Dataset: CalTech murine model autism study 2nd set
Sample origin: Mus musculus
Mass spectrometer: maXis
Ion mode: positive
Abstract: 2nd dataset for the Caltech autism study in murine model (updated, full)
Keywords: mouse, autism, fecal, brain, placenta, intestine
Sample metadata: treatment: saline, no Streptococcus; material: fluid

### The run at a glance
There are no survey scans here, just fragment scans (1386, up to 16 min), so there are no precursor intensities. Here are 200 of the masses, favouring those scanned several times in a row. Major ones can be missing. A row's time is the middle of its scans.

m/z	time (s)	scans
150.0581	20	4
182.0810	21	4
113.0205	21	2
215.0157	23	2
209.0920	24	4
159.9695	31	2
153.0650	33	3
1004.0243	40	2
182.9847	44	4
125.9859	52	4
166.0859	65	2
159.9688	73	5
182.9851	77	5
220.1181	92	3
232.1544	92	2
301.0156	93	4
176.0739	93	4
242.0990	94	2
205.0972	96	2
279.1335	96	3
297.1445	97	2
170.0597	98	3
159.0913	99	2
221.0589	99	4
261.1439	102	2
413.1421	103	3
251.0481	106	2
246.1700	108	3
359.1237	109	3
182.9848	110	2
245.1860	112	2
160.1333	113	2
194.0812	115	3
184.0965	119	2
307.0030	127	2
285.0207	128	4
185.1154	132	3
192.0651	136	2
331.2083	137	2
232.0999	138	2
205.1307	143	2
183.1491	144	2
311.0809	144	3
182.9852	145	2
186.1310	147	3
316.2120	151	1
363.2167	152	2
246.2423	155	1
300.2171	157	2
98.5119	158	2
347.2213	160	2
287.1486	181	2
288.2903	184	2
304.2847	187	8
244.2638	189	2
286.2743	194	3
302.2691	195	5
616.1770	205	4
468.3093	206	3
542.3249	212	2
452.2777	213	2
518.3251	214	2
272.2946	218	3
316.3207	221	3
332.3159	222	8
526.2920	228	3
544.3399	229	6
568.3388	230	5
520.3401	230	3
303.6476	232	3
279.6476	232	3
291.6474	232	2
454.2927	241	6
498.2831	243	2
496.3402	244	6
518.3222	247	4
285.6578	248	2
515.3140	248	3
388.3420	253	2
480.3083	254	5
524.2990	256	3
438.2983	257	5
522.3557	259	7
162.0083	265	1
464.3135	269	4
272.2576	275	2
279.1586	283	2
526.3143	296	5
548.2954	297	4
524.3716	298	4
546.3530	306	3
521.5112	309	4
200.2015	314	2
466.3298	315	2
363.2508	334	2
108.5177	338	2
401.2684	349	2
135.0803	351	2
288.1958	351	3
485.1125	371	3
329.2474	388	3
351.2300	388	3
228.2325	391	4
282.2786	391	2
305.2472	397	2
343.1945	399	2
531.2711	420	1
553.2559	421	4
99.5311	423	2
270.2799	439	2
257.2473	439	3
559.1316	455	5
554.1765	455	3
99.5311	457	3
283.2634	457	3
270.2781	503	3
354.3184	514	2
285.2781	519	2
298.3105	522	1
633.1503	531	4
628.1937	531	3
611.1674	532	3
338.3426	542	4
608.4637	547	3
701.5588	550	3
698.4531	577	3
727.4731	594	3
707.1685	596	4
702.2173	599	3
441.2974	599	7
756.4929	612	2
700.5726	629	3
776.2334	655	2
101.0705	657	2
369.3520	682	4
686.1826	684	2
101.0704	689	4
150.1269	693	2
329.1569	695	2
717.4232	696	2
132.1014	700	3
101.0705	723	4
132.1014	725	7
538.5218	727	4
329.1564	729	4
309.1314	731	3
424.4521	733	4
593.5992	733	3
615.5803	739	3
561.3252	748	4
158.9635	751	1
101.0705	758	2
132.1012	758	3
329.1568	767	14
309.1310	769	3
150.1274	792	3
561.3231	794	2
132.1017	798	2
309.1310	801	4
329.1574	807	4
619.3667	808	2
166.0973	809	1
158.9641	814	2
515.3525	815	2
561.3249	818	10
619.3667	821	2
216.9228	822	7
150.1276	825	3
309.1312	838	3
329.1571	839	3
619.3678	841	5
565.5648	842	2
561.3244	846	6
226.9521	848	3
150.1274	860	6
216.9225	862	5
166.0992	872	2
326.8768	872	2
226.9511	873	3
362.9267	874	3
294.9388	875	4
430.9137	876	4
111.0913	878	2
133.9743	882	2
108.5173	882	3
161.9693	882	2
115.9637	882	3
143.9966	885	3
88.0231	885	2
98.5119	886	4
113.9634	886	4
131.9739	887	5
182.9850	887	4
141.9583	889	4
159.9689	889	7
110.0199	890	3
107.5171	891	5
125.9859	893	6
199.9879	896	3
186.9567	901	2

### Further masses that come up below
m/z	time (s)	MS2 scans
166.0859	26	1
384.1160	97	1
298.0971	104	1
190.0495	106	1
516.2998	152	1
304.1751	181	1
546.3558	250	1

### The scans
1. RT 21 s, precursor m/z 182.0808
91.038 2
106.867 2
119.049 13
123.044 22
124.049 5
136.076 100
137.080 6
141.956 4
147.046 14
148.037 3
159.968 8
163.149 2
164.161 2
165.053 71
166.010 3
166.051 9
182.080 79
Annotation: Losses: CH2O2 (formic acid (or H2O + CO)) to 136.076. Characteristic ions: 136.076 tyrosine immonium. [M+H]+ of Tyrosine (C9H11NO3); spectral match. c1(CC(N)C(=O)O)ccc(O)cc1

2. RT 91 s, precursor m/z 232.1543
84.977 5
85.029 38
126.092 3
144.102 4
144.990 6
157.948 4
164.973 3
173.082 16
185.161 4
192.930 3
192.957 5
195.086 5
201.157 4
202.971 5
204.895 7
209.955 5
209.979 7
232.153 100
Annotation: Fragments: 173.082 C8H13O4+, 144.102 C7H14NO2+, 126.092 C7H12NO+, 85.029 C4H5O2+. [M+H]+ of CAR 4:0, C11H21NO4 (rule-based lipid annotation).

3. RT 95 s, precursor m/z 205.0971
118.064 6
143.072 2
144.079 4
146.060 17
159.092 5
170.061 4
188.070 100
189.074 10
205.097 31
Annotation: Neutral losses: H3N (ammonia) to 188.070, CH2O2 (formic acid (or H2O + CO)) to 159.092. Characteristic ions: 159.092 tryptophan immonium. Tryptophan, C11H12N2O2, [M+H]+, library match (level 2). SMILES c1cccc2c(CC(N)C(=O)O)c[nH]c12 Alternative with the same formula: O=C(O)CNCc1c[nH]c2ccccc12.

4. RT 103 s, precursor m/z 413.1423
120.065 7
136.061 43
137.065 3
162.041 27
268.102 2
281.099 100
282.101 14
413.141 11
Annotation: C15H20N6O8, seen as [M+H]+. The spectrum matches N6-Threonylcarbamoyladenosine, CC(O)C(NC(=O)Nc1ncnc2c1ncn2C1OC(CO)C(O)C1O)C(=O)O (MSI level 2).

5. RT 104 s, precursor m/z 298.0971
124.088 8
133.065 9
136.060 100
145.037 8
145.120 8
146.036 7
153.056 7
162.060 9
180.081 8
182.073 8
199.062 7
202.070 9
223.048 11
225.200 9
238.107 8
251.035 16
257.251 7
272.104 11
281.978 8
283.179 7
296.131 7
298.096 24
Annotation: Fragments: 199.062 C10H7N4O+, 162.060 C6H12NO2S+, 124.088 C6H10N3+. Tentatively 5'-methylthioadenosine, CSCC1OC(n2cnc3c(N)ncnc32)C(O)C1O or a related isomer (C11H15N5O3S, [M+H]+).
Ranked candidates for C11H15N5O3S [M+H]+: 5'-methylthioadenosine, CSCC1OC(n2cnc3c(N)ncnc32)C(O)C1O (0.36); CSC1C(O)C(CO)OC1n1cnc2c(N)ncnc21 (0.05); something else (0.59)

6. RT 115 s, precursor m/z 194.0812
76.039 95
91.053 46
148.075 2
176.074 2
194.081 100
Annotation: Characteristic ions: 91.053 benzyl/tropylium. [M+H]+, C10H11NO3, O=C(O)CN=C(O)Cc1ccccc1, Phenylacetylglycine [level 2]

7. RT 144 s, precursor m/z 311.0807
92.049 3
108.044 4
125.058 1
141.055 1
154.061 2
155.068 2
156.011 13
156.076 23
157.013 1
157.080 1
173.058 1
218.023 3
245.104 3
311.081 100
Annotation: Assigned ions: 156.076 C6H10N3O2+, 156.011 C6H6NO2S+. Neutral formula C12H14N4O4S ([M+H]+); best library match Sulfadimethoxine, SMILES c1(S(=O)(=O)Nc2cc(OC)nc(OC)n2)ccc(N)cc1. The spectrum does not separate it from Sulfadoxine (COc1ncnc(NS(=O)(=O)c2ccc(N)cc2)c1OC).

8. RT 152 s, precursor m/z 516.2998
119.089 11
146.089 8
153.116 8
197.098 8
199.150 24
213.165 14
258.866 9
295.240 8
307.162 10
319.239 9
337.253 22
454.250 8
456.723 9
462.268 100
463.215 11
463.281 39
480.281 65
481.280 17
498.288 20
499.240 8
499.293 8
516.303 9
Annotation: Neutral losses: H2O to 498.288, 2 H2O to 480.281, 3 H2O to 462.268. Assigned ions: 498.288 C26H44NO6S+, 480.281 C26H42NO5S+, 462.268 C26H40NO4S+, 337.253 C24H33O+, 213.165 C16H21+, 199.150 C12H23S+. Tentatively Taurocholic acid, CC(CCC(=O)NCCS(=O)(=O)O)C1CCC2C3C(O)CC4CC(O)CCC4(C)C3CC(O)C12C or a related isomer (C26H45NO7S, [M+H]+).
Ranked candidates for C26H45NO7S [M+H]+: CC(CCC(=O)NCCS(=O)(=O)O)C1CCC2C3(O)CCC4CC(O)CCC4(C)C3CC(O)C12C (0.09); Taurocholic acid, CC(CCC(=O)NCCS(=O)(=O)O)C1CCC2C3C(O)CC4CC(O)CCC4(C)C3CC(O)C12C (0.09); taurohyocholic acid, CC(CCC(=O)NCCS(=O)(=O)O)C1CCC2C3C(O)C(O)C4CC(O)CCC4(C)C3CCC12C (0.04); something else (0.78)

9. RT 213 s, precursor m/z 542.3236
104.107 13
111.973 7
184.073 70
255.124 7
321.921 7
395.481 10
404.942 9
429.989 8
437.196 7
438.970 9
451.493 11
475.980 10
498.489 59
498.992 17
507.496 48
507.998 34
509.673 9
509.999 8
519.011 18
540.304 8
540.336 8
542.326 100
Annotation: Assigned ions: 184.073 C5H15NO4P+, 104.107 C5H14NO+. lysophosphatidylcholine; LPC 20:5; C28H48NO7P; [M+H]+.

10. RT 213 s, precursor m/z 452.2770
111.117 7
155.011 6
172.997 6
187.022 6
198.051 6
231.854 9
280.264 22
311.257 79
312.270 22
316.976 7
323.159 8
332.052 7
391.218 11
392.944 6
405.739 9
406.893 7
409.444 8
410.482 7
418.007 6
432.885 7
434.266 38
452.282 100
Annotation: Fragment formulas: 434.266 C21H41NO6P+, 311.257 C19H35O3+. Level 3: LPE 16:1 | C21H42NO7P | [M+H]+.

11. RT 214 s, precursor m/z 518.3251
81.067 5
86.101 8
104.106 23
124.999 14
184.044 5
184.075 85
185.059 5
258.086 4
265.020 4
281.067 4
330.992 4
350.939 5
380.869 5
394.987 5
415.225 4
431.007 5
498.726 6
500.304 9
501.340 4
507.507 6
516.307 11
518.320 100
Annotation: Peaks explained: 415.225 C21H36O6P+, 124.999 C2H6O4P+, 104.106 C5H14NO+. LPC 18:3, C26H48NO7P, [M+H]+; lysophosphatidylcholine by its class-specific fragments.

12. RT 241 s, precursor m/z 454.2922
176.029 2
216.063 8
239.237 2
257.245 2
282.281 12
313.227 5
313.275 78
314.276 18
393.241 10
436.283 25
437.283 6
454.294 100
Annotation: Assigned product ions: 436.283 C21H43NO6P+, 393.241 C19H38O6P+, 313.275 C19H37O3+, 282.281 C18H36NO+. LPE 16:0, C21H44NO7P, [M+H]+; lysophosphatidylethanolamine by its class-specific fragments.

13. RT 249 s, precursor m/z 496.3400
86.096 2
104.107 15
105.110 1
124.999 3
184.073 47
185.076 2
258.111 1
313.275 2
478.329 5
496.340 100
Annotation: Peaks explained: 184.073 C5H15NO4P+, 104.107 C5H14NO+. Lipid: LPC 16:0 (C24H50NO7P, [M+H]+).

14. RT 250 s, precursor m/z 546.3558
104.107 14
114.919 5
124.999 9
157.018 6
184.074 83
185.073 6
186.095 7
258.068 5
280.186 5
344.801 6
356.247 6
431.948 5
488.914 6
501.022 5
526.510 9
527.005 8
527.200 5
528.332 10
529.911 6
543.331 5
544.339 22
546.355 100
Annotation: Assigned ions: 184.074 C5H15NO4P+, 124.999 C2H6O4P+, 104.107 C5H14NO+. LPC 20:3, C28H52NO7P, [M+H]+; lysophosphatidylcholine by its class-specific fragments.

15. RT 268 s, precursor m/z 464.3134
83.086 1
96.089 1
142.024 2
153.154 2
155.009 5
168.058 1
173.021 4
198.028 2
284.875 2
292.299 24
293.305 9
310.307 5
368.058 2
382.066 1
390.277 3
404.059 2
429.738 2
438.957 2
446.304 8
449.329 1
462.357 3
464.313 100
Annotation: Neutral losses: H2O to 446.304. Peaks explained: 446.304 C23H45NO5P+, 292.299 C20H38N+, 173.021 C3H10O6P+. Likely the lipid LPE O-18:2 (C23H46NO6P, [M+H]+).

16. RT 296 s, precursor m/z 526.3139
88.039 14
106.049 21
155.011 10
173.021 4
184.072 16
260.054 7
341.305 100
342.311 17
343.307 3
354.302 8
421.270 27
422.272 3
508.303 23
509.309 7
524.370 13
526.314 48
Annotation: [M+H]+ of LPS 18:0, C24H48NO9P.

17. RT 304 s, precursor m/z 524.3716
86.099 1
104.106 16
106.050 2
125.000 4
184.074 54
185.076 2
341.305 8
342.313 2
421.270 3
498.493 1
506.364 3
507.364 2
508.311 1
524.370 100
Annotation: Level 3: LPC 18:0 | C26H54NO7P | [M+H]+. The spectrum gives chain length, not branching or attachment site.

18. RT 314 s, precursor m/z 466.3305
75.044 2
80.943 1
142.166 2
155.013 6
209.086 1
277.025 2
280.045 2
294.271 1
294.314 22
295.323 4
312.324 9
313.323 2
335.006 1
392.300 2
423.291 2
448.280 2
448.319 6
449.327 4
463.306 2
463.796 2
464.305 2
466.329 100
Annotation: Neutral losses: H2O to 448.319. Tentatively the lipid LPE O-18:1 (C23H48NO6P, [M+H]+).

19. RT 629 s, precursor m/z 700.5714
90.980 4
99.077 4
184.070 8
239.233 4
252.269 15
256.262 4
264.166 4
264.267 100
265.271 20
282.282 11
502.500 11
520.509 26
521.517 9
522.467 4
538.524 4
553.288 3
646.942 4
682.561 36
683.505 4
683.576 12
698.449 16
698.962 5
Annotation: Assigned ions: 682.561 C40H76NO7+, 520.509 C34H66NO2+, 252.269 C17H34N+. [M+H]+ of HexCer 18:1;O2/16:0, C40H77NO8 (rule-based lipid annotation).

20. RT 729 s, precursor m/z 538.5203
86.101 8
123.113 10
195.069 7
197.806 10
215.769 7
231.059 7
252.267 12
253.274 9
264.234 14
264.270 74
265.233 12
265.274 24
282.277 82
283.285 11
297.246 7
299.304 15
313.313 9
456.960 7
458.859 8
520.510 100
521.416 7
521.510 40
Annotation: Peaks explained: 520.510 C34H66NO2+, 264.270 C18H34N+, 264.234 C17H30NO+, 252.267 C17H34N+. [M+H]+ of Cer 18:1;O2/16:0, C34H67NO3 (rule-based lipid annotation). Double-bond positions are not determined.

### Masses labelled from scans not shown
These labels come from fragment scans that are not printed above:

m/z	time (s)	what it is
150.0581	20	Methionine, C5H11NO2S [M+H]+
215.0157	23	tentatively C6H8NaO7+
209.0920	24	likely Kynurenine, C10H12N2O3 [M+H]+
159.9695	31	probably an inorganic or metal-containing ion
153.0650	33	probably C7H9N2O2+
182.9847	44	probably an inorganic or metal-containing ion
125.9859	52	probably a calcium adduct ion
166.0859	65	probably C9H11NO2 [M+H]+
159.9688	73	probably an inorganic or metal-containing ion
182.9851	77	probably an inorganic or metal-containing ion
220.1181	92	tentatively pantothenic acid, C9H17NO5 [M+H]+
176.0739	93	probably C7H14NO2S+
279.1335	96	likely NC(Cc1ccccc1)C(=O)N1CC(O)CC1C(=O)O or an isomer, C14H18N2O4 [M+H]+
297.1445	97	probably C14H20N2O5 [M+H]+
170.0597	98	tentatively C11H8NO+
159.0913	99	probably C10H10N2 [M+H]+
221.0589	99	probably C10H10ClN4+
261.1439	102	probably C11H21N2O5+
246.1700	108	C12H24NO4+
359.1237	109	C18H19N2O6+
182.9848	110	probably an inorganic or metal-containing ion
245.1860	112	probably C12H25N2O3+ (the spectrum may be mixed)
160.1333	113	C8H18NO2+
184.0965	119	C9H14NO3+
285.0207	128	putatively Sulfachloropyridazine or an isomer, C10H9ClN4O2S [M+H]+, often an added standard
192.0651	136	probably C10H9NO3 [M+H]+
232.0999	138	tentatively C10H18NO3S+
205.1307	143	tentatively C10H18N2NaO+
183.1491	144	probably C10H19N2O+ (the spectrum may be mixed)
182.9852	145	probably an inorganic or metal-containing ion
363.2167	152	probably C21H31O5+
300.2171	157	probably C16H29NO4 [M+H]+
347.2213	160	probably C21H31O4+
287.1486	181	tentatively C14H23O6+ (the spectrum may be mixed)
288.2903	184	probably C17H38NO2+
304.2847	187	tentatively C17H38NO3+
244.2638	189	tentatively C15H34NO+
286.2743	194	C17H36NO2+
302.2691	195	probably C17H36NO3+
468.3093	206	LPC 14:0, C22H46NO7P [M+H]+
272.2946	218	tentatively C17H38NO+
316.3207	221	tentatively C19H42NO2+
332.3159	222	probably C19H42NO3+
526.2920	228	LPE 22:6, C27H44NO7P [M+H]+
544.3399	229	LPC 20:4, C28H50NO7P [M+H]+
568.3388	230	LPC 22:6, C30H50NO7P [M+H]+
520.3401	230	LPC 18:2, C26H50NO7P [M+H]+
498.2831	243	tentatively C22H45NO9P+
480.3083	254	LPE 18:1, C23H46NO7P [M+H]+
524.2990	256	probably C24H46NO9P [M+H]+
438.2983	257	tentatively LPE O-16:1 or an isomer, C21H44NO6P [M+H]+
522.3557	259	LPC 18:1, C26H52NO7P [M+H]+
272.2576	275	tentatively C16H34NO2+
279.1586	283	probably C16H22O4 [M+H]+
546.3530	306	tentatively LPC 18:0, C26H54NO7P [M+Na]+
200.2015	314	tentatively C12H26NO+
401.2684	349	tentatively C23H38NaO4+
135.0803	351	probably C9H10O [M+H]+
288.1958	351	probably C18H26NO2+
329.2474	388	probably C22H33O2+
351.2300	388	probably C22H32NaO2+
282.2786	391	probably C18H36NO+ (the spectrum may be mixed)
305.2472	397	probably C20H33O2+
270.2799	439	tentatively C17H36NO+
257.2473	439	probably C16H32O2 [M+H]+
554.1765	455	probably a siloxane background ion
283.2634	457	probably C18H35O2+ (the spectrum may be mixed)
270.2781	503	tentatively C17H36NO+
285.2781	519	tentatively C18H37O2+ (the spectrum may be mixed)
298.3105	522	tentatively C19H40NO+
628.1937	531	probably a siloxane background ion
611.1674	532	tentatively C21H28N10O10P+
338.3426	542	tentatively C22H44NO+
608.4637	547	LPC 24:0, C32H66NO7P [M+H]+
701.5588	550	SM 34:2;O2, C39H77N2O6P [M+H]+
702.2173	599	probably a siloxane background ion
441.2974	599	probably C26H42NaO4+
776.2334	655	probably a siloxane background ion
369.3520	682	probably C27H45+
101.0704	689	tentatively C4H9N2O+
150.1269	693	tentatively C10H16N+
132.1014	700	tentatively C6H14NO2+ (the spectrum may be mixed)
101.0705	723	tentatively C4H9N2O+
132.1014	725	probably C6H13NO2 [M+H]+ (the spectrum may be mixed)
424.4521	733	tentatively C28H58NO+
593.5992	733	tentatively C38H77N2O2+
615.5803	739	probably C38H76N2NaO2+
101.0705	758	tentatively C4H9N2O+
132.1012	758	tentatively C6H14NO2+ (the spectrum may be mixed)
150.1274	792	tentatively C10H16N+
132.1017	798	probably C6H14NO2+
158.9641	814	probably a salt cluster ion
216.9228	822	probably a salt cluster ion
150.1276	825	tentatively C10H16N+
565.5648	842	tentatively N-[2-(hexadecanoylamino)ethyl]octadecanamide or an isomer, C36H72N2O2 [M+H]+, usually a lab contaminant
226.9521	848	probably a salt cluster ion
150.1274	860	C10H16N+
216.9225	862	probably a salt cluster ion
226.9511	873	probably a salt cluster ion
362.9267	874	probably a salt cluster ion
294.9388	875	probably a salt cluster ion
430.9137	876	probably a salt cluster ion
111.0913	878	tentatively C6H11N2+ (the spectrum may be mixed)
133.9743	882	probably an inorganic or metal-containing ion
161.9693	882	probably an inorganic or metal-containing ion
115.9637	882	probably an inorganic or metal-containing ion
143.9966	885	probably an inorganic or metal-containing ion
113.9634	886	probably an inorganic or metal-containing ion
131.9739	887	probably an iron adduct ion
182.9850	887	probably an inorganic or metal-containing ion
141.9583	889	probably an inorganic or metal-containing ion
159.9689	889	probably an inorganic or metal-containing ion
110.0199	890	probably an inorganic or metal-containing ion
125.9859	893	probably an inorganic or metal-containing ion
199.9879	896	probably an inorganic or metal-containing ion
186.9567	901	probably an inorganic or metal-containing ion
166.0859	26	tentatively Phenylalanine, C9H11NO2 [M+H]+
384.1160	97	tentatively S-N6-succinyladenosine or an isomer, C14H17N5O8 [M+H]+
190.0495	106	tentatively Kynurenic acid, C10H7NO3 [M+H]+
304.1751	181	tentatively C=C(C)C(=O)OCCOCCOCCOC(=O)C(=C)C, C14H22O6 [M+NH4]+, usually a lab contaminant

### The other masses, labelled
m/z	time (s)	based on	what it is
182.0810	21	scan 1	putatively Tyrosine, C9H11NO3 [M+H]+
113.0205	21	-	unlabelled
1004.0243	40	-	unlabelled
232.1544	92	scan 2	CAR 4:0, C11H21NO4 [M+H]+
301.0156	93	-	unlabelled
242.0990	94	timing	probably [M+Na]+ of the molecule that gives 220.1181 (tentatively pantothenic acid)
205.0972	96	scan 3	putatively Tryptophan or an isomer, C11H12N2O2 [M+H]+
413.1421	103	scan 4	putatively N6-Threonylcarbamoyladenosine, C15H20N6O8 [M+H]+
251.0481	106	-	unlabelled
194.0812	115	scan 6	putatively Phenylacetylglycine, C10H11NO3 [M+H]+
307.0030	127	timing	probably [M+Na]+ of the molecule that gives 285.0207 (putatively Sulfachloropyridazine or an isomer), often an added standard
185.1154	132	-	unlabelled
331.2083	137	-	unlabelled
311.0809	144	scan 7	putatively Sulfadimethoxine or an isomer, C12H14N4O4S [M+H]+, often an added standard
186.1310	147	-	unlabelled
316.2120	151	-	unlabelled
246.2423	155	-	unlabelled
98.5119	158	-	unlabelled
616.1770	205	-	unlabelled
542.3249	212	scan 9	LPC 20:5, C28H48NO7P [M+H]+
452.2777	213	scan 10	LPE 16:1, C21H42NO7P [M+H]+
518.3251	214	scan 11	LPC 18:3, C26H48NO7P [M+H]+
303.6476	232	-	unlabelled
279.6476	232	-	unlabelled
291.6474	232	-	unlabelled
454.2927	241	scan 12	LPE 16:0, C21H44NO7P [M+H]+
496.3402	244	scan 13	LPC 16:0, C24H50NO7P [M+H]+
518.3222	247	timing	probably [M+Na]+ of the molecule that gives 496.3402 (LPC 16:0)
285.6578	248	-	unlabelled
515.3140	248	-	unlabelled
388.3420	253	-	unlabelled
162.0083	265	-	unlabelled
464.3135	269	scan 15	likely LPE O-18:2, C23H46NO6P [M+H]+
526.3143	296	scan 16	LPS 18:0, C24H48NO9P [M+H]+
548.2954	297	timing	probably [M+Na]+ of the molecule that gives 526.3143 (LPS 18:0)
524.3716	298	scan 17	LPC 18:0, C26H54NO7P [M+H]+
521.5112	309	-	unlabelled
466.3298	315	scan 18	tentatively LPE O-18:1, C23H48NO6P [M+H]+
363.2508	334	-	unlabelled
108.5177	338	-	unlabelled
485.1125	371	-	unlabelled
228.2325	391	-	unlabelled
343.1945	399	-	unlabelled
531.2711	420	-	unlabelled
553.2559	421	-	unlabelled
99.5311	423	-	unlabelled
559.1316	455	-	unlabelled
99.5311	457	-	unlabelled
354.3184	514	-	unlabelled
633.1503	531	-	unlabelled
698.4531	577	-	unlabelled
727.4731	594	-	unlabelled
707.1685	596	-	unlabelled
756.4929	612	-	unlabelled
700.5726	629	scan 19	HexCer 18:1;O2/16:0, C40H77NO8 [M+H]+
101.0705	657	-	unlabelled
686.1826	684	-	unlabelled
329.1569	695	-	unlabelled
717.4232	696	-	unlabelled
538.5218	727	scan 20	Cer 18:1;O2/16:0, C34H67NO3 [M+H]+
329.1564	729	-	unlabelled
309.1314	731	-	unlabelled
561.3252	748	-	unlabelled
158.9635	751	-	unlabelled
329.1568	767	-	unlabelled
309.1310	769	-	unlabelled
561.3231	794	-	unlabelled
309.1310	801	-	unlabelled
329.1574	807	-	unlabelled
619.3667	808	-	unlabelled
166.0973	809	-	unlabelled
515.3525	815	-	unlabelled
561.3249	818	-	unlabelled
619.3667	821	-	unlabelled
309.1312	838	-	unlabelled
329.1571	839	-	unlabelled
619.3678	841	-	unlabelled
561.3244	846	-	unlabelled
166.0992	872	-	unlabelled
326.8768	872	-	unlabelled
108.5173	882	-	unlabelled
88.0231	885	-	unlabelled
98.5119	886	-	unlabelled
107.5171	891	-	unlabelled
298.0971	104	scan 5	tentatively 5'-methylthioadenosine or an isomer, C11H15N5O3S [M+H]+
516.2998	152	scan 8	tentatively Taurocholic acid or an isomer, C26H45NO7S [M+H]+
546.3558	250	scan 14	LPC 20:3, C28H52NO7P [M+H]+

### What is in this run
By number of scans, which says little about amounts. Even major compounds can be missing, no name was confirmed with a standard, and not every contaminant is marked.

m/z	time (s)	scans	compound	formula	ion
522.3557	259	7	LPC 18:1	C26H52NO7P	[M+H]+
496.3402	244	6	LPC 16:0	C24H50NO7P	[M+H]+
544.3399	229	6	LPC 20:4	C28H50NO7P	[M+H]+
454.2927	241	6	LPE 16:0	C21H44NO7P	[M+H]+
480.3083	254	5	LPE 18:1	C23H46NO7P	[M+H]+
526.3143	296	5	LPS 18:0	C24H48NO9P	[M+H]+
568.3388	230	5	LPC 22:6	C30H50NO7P	[M+H]+
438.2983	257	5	tentatively LPE O-16:1 or an isomer	C21H44NO6P	[M+H]+
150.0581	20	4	Methionine	C5H11NO2S	[M+H]+
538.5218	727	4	Cer 18:1;O2/16:0	C34H67NO3	[M+H]+
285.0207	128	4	putatively Sulfachloropyridazine or an isomer, often an added standard	C10H9ClN4O2S	[M+H]+
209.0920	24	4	likely Kynurenine	C10H12N2O3	[M+H]+
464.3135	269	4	likely LPE O-18:2	C23H46NO6P	[M+H]+
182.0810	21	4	putatively Tyrosine	C9H11NO3	[M+H]+
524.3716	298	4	LPC 18:0	C26H54NO7P	[M+H]+
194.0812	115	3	putatively Phenylacetylglycine	C10H11NO3	[M+H]+
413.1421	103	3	putatively N6-Threonylcarbamoyladenosine	C15H20N6O8	[M+H]+
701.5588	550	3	SM 34:2;O2	C39H77N2O6P	[M+H]+
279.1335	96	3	likely NC(Cc1ccccc1)C(=O)N1CC(O)CC1C(=O)O or an isomer	C14H18N2O4	[M+H]+
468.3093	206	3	LPC 14:0	C22H46NO7P	[M+H]+
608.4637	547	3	LPC 24:0	C32H66NO7P	[M+H]+
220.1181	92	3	tentatively pantothenic acid	C9H17NO5	[M+H]+
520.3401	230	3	LPC 18:2	C26H50NO7P	[M+H]+
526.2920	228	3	LPE 22:6	C27H44NO7P	[M+H]+
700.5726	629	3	HexCer 18:1;O2/16:0	C40H77NO8	[M+H]+
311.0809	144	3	putatively Sulfadimethoxine or an isomer, often an added standard	C12H14N4O4S	[M+H]+
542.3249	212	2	LPC 20:5	C28H48NO7P	[M+H]+
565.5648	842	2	tentatively N-[2-(hexadecanoylamino)ethyl]octadecanamide or an isomer, usually a lab contaminant	C36H72N2O2	[M+H]+
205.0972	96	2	putatively Tryptophan or an isomer	C11H12N2O2	[M+H]+
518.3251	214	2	LPC 18:3	C26H48NO7P	[M+H]+
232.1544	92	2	CAR 4:0	C11H21NO4	[M+H]+
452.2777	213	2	LPE 16:1	C21H42NO7P	[M+H]+
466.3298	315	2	tentatively LPE O-18:1	C23H48NO6P	[M+H]+
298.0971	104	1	tentatively 5'-methylthioadenosine or an isomer	C11H15N5O3S	[M+H]+
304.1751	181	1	tentatively C=C(C)C(=O)OCCOCCOCCOC(=O)C(=C)C, usually a lab contaminant	C14H22O6	[M+NH4]+
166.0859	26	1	tentatively Phenylalanine	C9H11NO2	[M+H]+
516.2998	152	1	tentatively Taurocholic acid or an isomer	C26H45NO7S	[M+H]+
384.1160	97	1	tentatively S-N6-succinyladenosine or an isomer	C14H17N5O8	[M+H]+
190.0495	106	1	tentatively Kynurenic acid	C10H7NO3	[M+H]+
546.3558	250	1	LPC 20:3	C28H52NO7P	[M+H]+